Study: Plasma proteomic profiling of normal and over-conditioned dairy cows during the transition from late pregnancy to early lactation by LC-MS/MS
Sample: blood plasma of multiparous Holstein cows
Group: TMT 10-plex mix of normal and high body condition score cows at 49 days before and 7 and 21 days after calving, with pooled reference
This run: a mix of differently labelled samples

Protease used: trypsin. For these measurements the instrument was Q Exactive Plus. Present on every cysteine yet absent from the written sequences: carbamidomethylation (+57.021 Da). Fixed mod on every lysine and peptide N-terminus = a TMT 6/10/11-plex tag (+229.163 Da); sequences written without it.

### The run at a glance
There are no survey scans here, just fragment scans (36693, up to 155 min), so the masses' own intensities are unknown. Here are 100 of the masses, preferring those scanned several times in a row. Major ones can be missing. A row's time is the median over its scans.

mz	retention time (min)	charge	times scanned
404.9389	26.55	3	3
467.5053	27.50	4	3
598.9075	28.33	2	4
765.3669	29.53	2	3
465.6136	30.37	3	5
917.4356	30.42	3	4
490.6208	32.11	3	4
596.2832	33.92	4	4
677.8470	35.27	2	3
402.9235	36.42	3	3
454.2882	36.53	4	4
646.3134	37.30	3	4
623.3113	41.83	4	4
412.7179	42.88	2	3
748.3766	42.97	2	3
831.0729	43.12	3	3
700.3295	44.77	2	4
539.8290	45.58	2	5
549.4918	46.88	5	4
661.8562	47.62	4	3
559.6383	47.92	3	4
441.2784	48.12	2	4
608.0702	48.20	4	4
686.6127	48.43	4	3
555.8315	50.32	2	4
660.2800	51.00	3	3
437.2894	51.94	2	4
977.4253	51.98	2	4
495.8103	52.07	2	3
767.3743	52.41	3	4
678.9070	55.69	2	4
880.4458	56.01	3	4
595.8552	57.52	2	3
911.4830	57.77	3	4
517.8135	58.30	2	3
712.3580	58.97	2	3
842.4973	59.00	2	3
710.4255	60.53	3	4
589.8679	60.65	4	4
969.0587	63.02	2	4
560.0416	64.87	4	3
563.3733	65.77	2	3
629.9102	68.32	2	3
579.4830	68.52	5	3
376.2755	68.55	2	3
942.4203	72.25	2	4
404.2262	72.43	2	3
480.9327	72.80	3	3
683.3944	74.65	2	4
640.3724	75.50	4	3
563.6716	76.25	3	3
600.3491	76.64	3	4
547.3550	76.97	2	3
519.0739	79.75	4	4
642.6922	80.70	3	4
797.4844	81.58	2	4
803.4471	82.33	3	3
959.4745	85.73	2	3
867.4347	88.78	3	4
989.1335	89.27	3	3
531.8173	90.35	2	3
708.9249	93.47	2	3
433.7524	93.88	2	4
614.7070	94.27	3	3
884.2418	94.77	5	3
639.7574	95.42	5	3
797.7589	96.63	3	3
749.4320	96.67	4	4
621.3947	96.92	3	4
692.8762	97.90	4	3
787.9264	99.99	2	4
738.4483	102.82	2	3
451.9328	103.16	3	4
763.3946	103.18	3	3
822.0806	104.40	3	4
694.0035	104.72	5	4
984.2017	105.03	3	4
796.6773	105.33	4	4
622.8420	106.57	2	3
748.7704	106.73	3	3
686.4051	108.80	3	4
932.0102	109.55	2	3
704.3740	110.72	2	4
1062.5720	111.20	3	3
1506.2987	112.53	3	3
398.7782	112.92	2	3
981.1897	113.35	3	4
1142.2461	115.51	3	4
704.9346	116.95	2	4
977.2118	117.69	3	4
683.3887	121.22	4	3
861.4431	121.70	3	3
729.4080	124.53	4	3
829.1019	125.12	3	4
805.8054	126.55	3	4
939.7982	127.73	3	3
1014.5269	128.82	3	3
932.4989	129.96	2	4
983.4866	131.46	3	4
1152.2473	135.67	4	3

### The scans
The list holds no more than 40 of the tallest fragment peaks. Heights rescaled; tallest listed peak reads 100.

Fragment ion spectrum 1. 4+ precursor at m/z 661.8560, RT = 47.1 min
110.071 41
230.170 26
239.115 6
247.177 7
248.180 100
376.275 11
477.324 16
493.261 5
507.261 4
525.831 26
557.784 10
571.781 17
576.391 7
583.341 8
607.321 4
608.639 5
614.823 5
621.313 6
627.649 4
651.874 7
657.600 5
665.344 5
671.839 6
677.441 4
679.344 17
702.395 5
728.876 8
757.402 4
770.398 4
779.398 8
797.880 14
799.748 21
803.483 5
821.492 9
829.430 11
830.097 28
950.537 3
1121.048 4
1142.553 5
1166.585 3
Ion assignments: 376.275 y1, 477.324 y2, 576.391 y3, 677.441 y4, 821.492 y6, 950.537 y7, 614.823 b7^2, 679.344 b8^2, 728.876 b9^2, 779.398 b10^2, 608.639 b12^3, 627.649 b13^3, 803.483 y6-H2O, 770.398 b10-H2O^2, 657.600 parent-NH3^4, 110.071 immonium H, 230.170 intact tag
Match: SKGSYSCEVTHEGSTVTK [strong]
Source protein: Immunoglobulin light chain, lambda gene cluster (IGL@, Q1RMN8)

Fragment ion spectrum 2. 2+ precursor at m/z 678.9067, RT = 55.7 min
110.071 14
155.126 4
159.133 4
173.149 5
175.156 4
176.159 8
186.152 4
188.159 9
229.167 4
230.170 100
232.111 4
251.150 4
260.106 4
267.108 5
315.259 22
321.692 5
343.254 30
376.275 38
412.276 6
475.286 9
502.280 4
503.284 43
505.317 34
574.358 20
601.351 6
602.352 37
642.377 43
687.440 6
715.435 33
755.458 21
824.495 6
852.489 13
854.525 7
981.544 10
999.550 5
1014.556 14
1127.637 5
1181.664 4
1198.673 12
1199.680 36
Ion assignments: 376.275 y1, 505.317 y2, 642.377 y3, 755.458 y4, 854.525 y5, 1014.556 y6, 343.254 b1, 503.284 b2, 602.352 b3, 715.435 b4, 852.489 b5, 981.544 b6, 315.259 a1, 475.286 a2, 574.358 a3, 687.440 a4, 824.495 a5, 232.111 int CV-CO, 251.150 int LH, 260.106 int CV, 267.108 int HE, 110.071 immonium H, 230.170 intact tag
Match: LCVLHEK [very strong]
Source protein: Albumin (ALB, P02769)

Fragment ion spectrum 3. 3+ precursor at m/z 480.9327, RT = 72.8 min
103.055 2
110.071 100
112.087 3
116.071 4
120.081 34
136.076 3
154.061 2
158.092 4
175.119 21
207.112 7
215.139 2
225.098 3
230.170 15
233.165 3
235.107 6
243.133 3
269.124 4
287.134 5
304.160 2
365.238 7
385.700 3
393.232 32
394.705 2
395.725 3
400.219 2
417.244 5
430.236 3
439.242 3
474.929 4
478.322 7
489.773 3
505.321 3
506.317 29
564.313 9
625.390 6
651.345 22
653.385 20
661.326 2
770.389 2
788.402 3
Ion assignments: 175.119 y1, 304.160 y2, 417.244 y3, 564.313 y4, 651.345 y5, 788.402 y6, 394.705 y6^2, 393.232 b1, 506.317 b2, 653.385 b3, 395.725 b4^2, 439.242 b5^2, 158.092 y1-NH3, 287.134 y2-NH3, 400.219 y3-NH3, 770.389 y6-H2O, 385.700 y6-H2O^2, 430.236 b5-H2O^2, 365.238 a1, 478.322 a2, 625.390 a3, 474.929 parent-H2O^3, 207.112 int SF-CO, 215.139 int IE-CO, 225.098 int HS, 235.107 int SF, 243.133 int IE, 110.071 immonium H, 112.087 immonium R-NH3, 120.081 immonium F, 136.076 immonium Y, 230.170 intact tag
Match: YIFHSFIER [very strong]
Source protein: Inter-alpha-trypsin inhibitor heavy chain H4 (ITIH4, Q3T052)

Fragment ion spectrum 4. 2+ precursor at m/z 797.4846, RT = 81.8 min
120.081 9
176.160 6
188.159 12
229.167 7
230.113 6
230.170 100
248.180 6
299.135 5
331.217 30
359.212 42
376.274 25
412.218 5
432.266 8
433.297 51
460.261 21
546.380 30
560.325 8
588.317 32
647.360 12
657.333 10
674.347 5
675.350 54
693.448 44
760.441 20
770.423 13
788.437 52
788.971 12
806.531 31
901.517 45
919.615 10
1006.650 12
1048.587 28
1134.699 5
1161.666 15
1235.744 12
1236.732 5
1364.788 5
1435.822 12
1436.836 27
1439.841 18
Ion assignments: 376.274 y1, 433.297 y2, 546.380 y3, 693.448 y4, 806.531 y5, 919.615 y6, 1006.650 y7, 1134.699 y8, 1235.744 y9, 359.212 b1, 460.261 b2, 588.317 b3, 675.350 b4, 788.437 b5, 901.517 b6, 1048.587 b7, 1161.666 b8, 657.333 b4-H2O, 770.423 b5-H2O, 331.217 a1, 432.266 a2, 560.325 a3, 760.441 a5, 788.971 parent-NH3^2, 230.113 int TQ, 120.081 immonium F, 230.170 intact tag
Match: ETQSIIFLGK [very strong]
Source protein: a variant or close relative of Serpin A3-7 (SERPINA3-7, A2I7N3)

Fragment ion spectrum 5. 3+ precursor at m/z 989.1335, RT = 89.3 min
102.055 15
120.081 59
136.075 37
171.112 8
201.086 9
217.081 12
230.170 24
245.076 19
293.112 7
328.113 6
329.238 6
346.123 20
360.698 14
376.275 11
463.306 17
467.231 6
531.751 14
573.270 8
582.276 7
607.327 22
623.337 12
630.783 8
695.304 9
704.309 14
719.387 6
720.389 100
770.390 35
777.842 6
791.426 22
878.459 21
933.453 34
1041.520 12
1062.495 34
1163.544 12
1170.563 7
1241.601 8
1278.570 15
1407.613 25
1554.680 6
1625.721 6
Ion assignments: 376.275 y1, 463.306 y2, 623.337 y3, 720.389 y4, 360.698 y4^2, 791.426 y5, 878.459 y6, 1041.520 y7, 1170.563 y8, 1241.601 y9, 329.238 b1, 607.327 b3, 770.390 b4, 933.453 b5, 1062.495 b6, 1163.544 b7, 1278.570 b8, 1407.613 b9, 1554.680 b10, 1625.721 b11, 171.112 int AV, 201.086 int AE, 217.081 int TD, 245.076 int DE, 293.112 int YE, 328.113 int ETD-H2O, 346.123 int ETD, 102.055 immonium E, 120.081 immonium F, 136.075 immonium Y, 230.170 intact tag
Match: VYDYYETDEFAVAEYSAPCSK [very strong]
Source protein: Alpha-2-macroglobulin (A2M, Q7SIH1)

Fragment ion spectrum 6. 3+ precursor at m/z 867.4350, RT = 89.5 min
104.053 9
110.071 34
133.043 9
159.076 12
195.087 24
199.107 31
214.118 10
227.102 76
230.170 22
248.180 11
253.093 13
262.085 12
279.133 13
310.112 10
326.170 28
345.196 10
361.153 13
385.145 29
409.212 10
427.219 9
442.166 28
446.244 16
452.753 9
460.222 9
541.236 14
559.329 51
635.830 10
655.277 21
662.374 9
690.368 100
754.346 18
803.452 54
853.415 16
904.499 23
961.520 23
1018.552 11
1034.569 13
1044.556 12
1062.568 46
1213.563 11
Ion assignments: 385.145 y3, 442.166 y4, 541.236 y5, 655.277 y6, 754.346 y7, 853.415 y8, 1213.563 y11, 345.196 b1, 446.244 b2, 559.329 b3, 690.368 b4, 803.452 b5, 904.499 b6, 961.520 b7, 1062.568 b8, 1044.556 b8-H2O, 662.374 a4, 1034.569 a8, 159.076 int TG, 195.087 int GH, 199.107 int TP, 214.118 int VN, 227.102 int PE, 253.093 int HD, 262.085 int TC, 310.112 int GHD, 326.170 int PEV, 361.153 int VTC, 427.219 int TPEV, 460.222 int VTCV, 104.053 immonium M, 110.071 immonium H, 133.043 immonium C(cam), 230.170 intact tag
Match: DTLMITGTPEVTCVVVNVGHDN [very strong]
Source protein: Ig-like domain-containing protein (A0AAA9T0J6)

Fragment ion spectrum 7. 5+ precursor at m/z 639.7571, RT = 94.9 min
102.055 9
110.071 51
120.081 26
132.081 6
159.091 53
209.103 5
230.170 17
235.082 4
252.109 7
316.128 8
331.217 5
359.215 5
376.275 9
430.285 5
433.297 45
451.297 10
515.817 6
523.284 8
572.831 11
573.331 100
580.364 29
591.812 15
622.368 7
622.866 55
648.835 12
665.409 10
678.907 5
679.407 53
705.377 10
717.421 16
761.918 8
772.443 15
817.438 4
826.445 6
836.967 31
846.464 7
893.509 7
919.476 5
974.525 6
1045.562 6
Ion assignments: 376.275 y1, 433.297 y2, 580.364 y3, 717.421 y4, 359.215 y4^2, 846.464 y5, 974.525 y6, 1045.562 y7, 523.284 y7^2, 591.812 y8^2, 648.835 y9^2, 705.377 y10^2, 761.918 y11^2, 826.445 y12^2, 919.476 y13^2, 331.217 b1, 430.285 b2, 451.297 b5^2, 515.817 b6^2, 573.331 b7^2, 622.866 b8^2, 679.407 b9^2, 772.443 b10^2, 836.967 b11^2, 893.509 b12^2, 817.438 y12-H2O^2, 209.103 int HA, 252.109 int NH, 316.128 int WE, 102.055 immonium E, 110.071 immonium H, 120.081 immonium F, 159.091 immonium W, 230.170 intact tag
Match: TVGGKEDVIWELLNHAQEHFGK [very strong]
Source protein: Serotransferrin (TF, Q29443)

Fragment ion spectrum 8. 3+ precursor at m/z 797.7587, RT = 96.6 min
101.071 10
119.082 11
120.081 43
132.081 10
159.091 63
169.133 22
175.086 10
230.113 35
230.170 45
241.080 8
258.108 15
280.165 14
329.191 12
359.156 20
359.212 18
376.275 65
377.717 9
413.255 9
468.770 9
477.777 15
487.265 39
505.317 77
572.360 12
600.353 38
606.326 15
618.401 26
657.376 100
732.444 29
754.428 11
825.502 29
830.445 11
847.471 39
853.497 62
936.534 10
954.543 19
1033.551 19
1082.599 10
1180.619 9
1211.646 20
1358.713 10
Ion assignments: 376.275 y1, 505.317 y2, 618.401 y3, 732.444 y4, 847.471 y5, 1033.551 y6, 1180.619 y7, 359.212 b1, 600.353 b3, 657.376 b4, 754.428 b5, 853.497 b6, 954.543 b7, 1082.599 b8, 1211.646 b9, 1358.713 b10, 830.445 y5-NH3, 936.534 b7-H2O, 572.360 a3, 825.502 a6, 230.113 int TQ, 258.108 int QE, 359.156 int TQE, 101.071 immonium Q, 120.081 immonium F, 159.091 immonium W, 230.170 intact tag
Match: EQLGPVTQEFWDNLEK [very strong]
Source protein: Apolipoprotein A-I (APOA1, P15497)

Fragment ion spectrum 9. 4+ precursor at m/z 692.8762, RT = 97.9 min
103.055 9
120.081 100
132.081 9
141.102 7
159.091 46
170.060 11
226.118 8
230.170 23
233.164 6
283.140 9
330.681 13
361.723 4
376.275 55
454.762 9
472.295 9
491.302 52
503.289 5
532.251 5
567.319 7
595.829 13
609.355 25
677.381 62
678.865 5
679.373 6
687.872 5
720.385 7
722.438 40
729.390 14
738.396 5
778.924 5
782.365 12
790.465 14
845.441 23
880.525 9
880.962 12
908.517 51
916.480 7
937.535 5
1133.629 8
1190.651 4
Ion assignments: 376.275 y1, 491.302 y2, 677.381 y3, 790.465 y4, 937.535 y5, 472.295 b2, 609.355 b3, 722.438 b4, 361.723 b4^2, 908.517 b5, 454.762 b5^2, 503.289 b6^2, 1133.629 b7, 567.319 b7^2, 1190.651 b8, 595.829 b8^2, 687.872 b10^2, 738.396 b11^2, 845.441 b13^2, 880.962 b14^2, 916.480 b15^2, 330.681 y3-NH3^2, 678.865 b10-H2O^2, 729.390 b11-H2O^2, 778.924 b12-H2O^2, 880.525 a5, 226.118 int PQ, 283.140 int PQG, 120.081 immonium F, 159.091 immonium W, 230.170 intact tag
Match: IEHLWPQGPSTVDAAFLWDK [very strong]
Source protein: Hemopexin (HPX, Q3SZV7)

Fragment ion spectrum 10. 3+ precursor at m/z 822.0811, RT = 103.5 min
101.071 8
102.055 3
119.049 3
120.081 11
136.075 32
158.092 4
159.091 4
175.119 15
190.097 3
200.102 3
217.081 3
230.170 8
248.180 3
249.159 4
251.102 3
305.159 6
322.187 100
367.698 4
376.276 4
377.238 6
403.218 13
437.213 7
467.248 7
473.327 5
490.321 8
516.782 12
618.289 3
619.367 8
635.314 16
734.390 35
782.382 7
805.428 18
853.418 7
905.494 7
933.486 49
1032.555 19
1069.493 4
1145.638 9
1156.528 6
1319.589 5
Ion assignments: 175.119 y1, 322.187 y2, 437.213 y3, 635.314 y5, 782.382 y6, 853.418 y7, 1069.493 y9, 1156.528 y10, 1319.589 y11, 377.238 b1, 490.321 b2, 619.367 b3, 734.390 b4, 805.428 b5, 933.486 b6, 1032.555 b7, 1145.638 b8, 158.092 y1-NH3, 305.159 y2-NH3, 618.289 y5-NH3, 905.494 a6, 200.102 int AQ, 217.081 int SE, 251.102 int YS, 101.071 immonium Q, 102.055 immonium E, 120.081 immonium F, 136.075 immonium Y, 230.170 intact tag
Match: FIEDAQVLYSSEAFPTN(+0.98)FR [very strong]
Source protein: Serpin A3-1 (SERPINA3-1, Q9TTE1) (or a close relative)

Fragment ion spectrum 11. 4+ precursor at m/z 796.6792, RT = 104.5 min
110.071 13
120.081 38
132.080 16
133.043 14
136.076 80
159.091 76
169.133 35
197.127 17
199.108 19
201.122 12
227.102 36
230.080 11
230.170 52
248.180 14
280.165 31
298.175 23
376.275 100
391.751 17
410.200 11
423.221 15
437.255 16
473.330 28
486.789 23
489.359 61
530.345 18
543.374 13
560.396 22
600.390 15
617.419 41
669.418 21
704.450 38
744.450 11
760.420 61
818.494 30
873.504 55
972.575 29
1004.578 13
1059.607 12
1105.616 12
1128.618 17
Ion assignments: 376.275 y1, 489.359 y2, 560.396 y3, 617.419 y4, 704.450 y5, 818.494 y6, 1004.578 y7, 1105.616 y8, 543.374 b3, 600.390 b4, 760.420 b5, 873.504 b6, 972.575 b7, 1059.607 b8, 1128.618 b9-H2O, 169.133 int PV-CO, 197.127 int PV, 199.108 int PE-CO, 201.122 int VT, 227.102 int PE, 280.165 int PVT-H2O, 298.175 int PVT, 423.221 int PEPV, 133.043 immonium C(cam), 136.076 immonium Y, 159.091 immonium W, 230.170 intact tag
Match: VTLGCLVSSYM(+15.99)PEPVTVTWNSGALK [moderate] / VTLGCLVSSYMP(+15.99)EPVTVTWNSGALK [very weak] / VTLGCLVSSYMPEP(+15.99)VTVTWNSGALK [very weak]
Source protein: Ig-like domain-containing protein (A0A3Q1M3L6)

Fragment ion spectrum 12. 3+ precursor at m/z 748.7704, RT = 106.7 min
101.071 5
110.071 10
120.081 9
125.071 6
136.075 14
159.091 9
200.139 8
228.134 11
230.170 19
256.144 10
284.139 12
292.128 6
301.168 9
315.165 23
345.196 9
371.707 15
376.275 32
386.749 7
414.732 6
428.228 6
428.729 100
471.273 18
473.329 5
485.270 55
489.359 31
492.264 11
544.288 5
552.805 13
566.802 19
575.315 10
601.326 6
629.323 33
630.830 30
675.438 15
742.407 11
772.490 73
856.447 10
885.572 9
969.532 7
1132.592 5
Ion assignments: 376.275 y1, 489.359 y2, 675.438 y3, 772.490 y4, 386.749 y4^2, 885.572 y5, 345.196 b1, 492.264 b2, 629.323 b3, 315.165 b3^2, 742.407 b4, 371.707 b4^2, 856.447 b5, 428.729 b5^2, 969.532 b6, 485.270 b6^2, 1132.592 b7, 566.802 b7^2, 630.830 b8^2, 601.326 a3, 200.139 int IN-CO, 228.134 int IN, 256.144 int PW-CO, 284.139 int PW, 292.128 int YQ, 101.071 immonium Q, 110.071 immonium H, 120.081 immonium F, 136.075 immonium Y, 159.091 immonium W, 230.170 intact tag
Match: DFHINLYQVLPWLK [very strong]
Source protein: Complement factor B (CFB, P81187)

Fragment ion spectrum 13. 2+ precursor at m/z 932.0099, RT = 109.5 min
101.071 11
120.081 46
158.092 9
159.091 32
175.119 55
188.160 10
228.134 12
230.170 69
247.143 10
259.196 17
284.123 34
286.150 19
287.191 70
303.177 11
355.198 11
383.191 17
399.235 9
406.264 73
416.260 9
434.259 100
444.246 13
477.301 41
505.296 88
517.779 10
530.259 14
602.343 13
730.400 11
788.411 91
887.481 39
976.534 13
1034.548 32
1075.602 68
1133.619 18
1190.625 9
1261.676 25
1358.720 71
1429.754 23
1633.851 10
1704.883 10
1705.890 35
Ion assignments: 175.119 y1, 303.177 y2, 416.260 y3, 730.400 y5, 976.534 y7, 1075.602 y8, 1190.625 y9, 1358.720 y11, 1429.754 y12, 287.191 b1, 434.259 b2, 505.296 b3, 602.343 b4, 788.411 b6, 887.481 b7, 1034.548 b8, 1133.619 b9, 1261.676 b10, 158.092 y1-NH3, 286.150 y2-NH3, 399.235 y3-NH3, 259.196 a1, 406.264 a2, 477.301 a3, 228.134 int VQ, 247.143 int VF, 284.123 int PAD, 383.191 int PADV, 530.259 int PADVF, 101.071 immonium Q, 120.081 immonium F, 159.091 immonium W, 230.170 intact tag
Match: GFAPADVFVQWLQR [very strong]
Source protein: Ig mu chain C region (A0A3Q1M032)

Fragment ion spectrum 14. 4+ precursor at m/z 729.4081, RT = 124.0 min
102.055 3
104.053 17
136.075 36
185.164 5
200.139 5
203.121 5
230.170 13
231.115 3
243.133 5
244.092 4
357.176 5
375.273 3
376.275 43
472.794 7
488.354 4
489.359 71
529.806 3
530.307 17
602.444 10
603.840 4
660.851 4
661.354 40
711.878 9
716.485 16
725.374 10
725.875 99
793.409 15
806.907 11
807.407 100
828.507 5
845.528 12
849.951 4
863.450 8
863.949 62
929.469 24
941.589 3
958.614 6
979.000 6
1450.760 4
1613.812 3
Ion assignments: 376.275 y1, 489.359 y2, 602.444 y3, 716.485 y4, 845.528 y5, 958.614 y6, 472.794 b4^2, 530.307 b5^2, 603.840 b6^2, 661.354 b7^2, 725.875 b8^2, 1613.812 b9, 807.407 b9^2, 863.949 b10^2, 929.469 b11^2, 979.000 b12^2, 828.507 y5-NH3, 941.589 y6-NH3, 203.121 int MV-CO, 231.115 int MV, 243.133 int LE, 244.092 int EN, 357.176 int IEN, 102.055 immonium E, 104.053 immonium M, 136.075 immonium Y, 230.170 intact tag
Match: KLEDDFDEYIMVIENIIK [very strong]
Source protein: Complement C3 (C3, Q2UVX4)

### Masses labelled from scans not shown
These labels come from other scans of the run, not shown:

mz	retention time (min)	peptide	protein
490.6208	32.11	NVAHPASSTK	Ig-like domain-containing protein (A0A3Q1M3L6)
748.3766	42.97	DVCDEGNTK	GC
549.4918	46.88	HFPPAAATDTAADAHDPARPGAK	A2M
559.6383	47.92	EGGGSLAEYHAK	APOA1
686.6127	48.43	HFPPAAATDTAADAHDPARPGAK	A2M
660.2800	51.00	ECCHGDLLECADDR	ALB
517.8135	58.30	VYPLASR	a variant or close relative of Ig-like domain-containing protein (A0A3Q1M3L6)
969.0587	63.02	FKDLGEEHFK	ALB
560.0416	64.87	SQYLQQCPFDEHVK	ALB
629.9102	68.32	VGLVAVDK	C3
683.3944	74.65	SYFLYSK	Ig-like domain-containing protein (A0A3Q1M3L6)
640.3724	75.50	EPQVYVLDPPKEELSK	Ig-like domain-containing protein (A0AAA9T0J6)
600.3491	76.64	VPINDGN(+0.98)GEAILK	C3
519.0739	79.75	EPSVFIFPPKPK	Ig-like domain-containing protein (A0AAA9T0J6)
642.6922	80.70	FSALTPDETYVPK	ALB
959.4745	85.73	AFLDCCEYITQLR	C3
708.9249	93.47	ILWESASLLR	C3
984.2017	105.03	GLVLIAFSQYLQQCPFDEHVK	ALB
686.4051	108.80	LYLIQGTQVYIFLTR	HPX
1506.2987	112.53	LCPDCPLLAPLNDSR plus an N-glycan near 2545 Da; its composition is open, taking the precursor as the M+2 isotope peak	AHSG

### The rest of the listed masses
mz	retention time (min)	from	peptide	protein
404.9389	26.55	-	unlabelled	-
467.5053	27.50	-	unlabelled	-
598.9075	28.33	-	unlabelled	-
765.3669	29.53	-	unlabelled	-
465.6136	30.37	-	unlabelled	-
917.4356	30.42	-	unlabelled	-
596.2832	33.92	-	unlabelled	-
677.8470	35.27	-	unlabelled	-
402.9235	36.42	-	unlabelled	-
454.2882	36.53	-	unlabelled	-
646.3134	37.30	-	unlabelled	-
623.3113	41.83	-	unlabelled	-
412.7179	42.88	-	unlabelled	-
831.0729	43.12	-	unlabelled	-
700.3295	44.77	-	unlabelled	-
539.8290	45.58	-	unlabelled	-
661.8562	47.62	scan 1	SKGSYSCEVTHEGSTVTK	IGL@
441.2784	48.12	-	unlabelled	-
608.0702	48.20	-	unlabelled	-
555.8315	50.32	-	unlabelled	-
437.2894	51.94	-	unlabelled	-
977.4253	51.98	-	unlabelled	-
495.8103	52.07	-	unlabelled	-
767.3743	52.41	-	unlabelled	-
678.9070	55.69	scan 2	LCVLHEK	ALB
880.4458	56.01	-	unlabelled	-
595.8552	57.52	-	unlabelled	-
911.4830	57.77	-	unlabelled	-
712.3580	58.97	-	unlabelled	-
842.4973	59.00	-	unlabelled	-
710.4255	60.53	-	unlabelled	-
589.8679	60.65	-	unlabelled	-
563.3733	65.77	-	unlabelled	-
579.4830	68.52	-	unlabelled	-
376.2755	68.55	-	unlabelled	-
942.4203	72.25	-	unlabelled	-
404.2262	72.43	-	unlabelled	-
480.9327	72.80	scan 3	YIFHSFIER	ITIH4
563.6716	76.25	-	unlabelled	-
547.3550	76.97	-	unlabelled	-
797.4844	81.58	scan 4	ETQSIIFLGK	a variant or close relative of SERPINA3-7
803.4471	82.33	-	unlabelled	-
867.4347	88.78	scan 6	DTLMITGTPEVTCVVVNVGHDN	Ig-like domain-containing protein (A0AAA9T0J6)
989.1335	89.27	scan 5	VYDYYETDEFAVAEYSAPCSK	A2M
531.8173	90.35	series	probably a PEG-type polymer or detergent, one of a series with steps of C2H4O	-
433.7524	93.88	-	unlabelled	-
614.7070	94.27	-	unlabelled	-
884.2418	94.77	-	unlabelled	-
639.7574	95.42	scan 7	TVGGKEDVIWELLNHAQEHFGK	TF
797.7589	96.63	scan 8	EQLGPVTQEFWDNLEK	APOA1
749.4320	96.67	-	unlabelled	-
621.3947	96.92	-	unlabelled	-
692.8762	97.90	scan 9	IEHLWPQGPSTVDAAFLWDK	HPX
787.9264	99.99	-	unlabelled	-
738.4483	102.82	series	probably a PEG-type polymer or detergent, one of a series with steps of C2H4O	-
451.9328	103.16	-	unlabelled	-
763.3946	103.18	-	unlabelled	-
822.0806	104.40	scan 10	FIEDAQVLYSSEAFPTN(+0.98)FR	SERPINA3-1 (or a close relative)
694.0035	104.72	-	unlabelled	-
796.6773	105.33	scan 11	VTLGCLVSSYM(+15.99)PEPVTVTWNSGALK (site uncertain)	Ig-like domain-containing protein (A0A3Q1M3L6)
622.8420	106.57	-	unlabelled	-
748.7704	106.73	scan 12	DFHINLYQVLPWLK	CFB
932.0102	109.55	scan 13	GFAPADVFVQWLQR	Ig mu chain C region (A0A3Q1M032)
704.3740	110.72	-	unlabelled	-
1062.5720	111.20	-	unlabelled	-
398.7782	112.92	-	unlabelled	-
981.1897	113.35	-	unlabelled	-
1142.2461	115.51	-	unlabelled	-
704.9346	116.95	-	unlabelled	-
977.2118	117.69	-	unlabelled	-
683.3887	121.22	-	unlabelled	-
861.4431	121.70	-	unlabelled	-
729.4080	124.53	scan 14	KLEDDFDEYIMVIENIIK	C3
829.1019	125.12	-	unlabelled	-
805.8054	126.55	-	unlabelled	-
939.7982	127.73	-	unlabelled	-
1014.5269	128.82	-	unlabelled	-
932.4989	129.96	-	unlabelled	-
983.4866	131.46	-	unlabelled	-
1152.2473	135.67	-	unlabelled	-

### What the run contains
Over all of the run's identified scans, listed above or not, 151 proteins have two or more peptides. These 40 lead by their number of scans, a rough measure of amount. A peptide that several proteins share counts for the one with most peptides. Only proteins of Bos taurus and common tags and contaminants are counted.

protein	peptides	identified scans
Albumin (ALB, P02769)	171	1772
Complement C3 (C3, Q2UVX4)	179	522
Alpha-2-macroglobulin (A2M, Q7SIH1)	151	493
Immunoglobulin light chain, lambda gene cluster (IGL@, Q1RMN8)	100	350
Serotransferrin (TF, Q29443)	83	348
Ig-like domain-containing protein (A0AAA9T0J6)	22	288
Ig-like domain-containing protein (A0A3Q1M3L6)	58	257
Ig mu chain C region (A0A3Q1M032)	45	149
Serpin A3-1 (SERPINA3-1, Q9TTE1)	40	147
Complement C4 (C4, P01030)	91	145
Apolipoprotein A-I (APOA1, P15497)	30	138
Hemopexin (HPX, Q3SZV7)	40	125
Inter-alpha-trypsin inhibitor heavy chain H4 (ITIH4, Q3T052)	48	116
Alpha-1-antiproteinase (SERPINA1, P34955)	38	114
Vitamin D-binding protein (GC, Q3MHN5)	42	111
Complement factor H (CFH, Q28085)	59	92
ferroxidase (CP, A0A3Q1NJB1)	54	87
Alpha-2-HS-glycoprotein (AHSG, P12763)	16	75
Complement factor B (CFB, P81187)	34	71
Complement C5 (C5, F1MY85)	56	68
Alpha-1-acid glycoprotein (ORM1, Q3SZR3)	22	66
Ig-like domain-containing protein (A5D7Q2)	49	63
Serpin A3-7 (SERPINA3-7, A2I7N3)	21	60
Plasminogen (PLG, P06868)	40	58
Fibronectin (FN1, P07589)	48	55
Apolipoprotein A-IV (APOA4, Q32PJ2)	28	49
Kininogen-1 (KNG1, P01044)	29	48
IGK protein (IGK, Q05B55)	20	48
Inter-alpha-trypsin inhibitor heavy chain H1 (ITIH1, Q0VCM5)	22	46
Pregnancy zone protein (LOC506828, F1MJK3)	36	45
Prothrombin (F2, P00735)	31	45
Inter-alpha-trypsin inhibitor heavy chain 2 (ITIH2, A0AAA9RW75)	32	44
C4b-binding protein alpha chain (C4BPA, Q28065)	30	44
Serpin A3-4 (SERPINA3-4, A2I7N0) (or a close relative)	11	39
Antithrombin-III (SERPINC1, P41361)	24	37
Primary amine oxidase, liver isozyme (Q29437)	22	35
Serpin family D member 1 (SERPIND1, F6R4P6)	19	34
Complement factor I (CFI, A0A3Q1MIF4)	26	32
Complement component C6 (C6, Q29RU4)	24	30
Hemoglobin subunit beta (HBB, P02070)	13	30

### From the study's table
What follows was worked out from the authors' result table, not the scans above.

== Blood plasma proteins of over-conditioned Holstein dairy cows one week after calving versus the dry period ==

Multiparous Holstein cows were fed a more energy-dense diet in late lactation so that they entered the dry period with a high body condition score, a model of over-conditioned (fat) cows. After dry-off they received the same diets as normally conditioned herd mates. Plasma was taken 49 days before calving, in the dry period, and again 7 days after calving, in early lactation. Protein levels were measured by tandem mass tag labelling against a pooled reference.

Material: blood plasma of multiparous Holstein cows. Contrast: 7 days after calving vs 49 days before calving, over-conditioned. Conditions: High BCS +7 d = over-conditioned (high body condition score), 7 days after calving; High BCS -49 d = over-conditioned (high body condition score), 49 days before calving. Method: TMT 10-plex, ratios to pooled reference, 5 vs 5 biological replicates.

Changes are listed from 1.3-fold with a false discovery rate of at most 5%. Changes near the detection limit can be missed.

Of 156 proteins tested, none was higher and 1 lower in “High BCS +7 d” than in “High BCS -49 d”.

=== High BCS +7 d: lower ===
gene	protein_id	protein	fold	replicates_agreeing
APOB	E1BNR0	Apolipoprotein B	1.4x	5/5

Apolipoprotein B is lower in early lactation than in the dry period. It is the structural protein of very-low-density and low-density lipoproteins, and the liver's export of triglyceride as these particles is known to drop around calving, when fat mobilisation is high and fat builds up in the liver.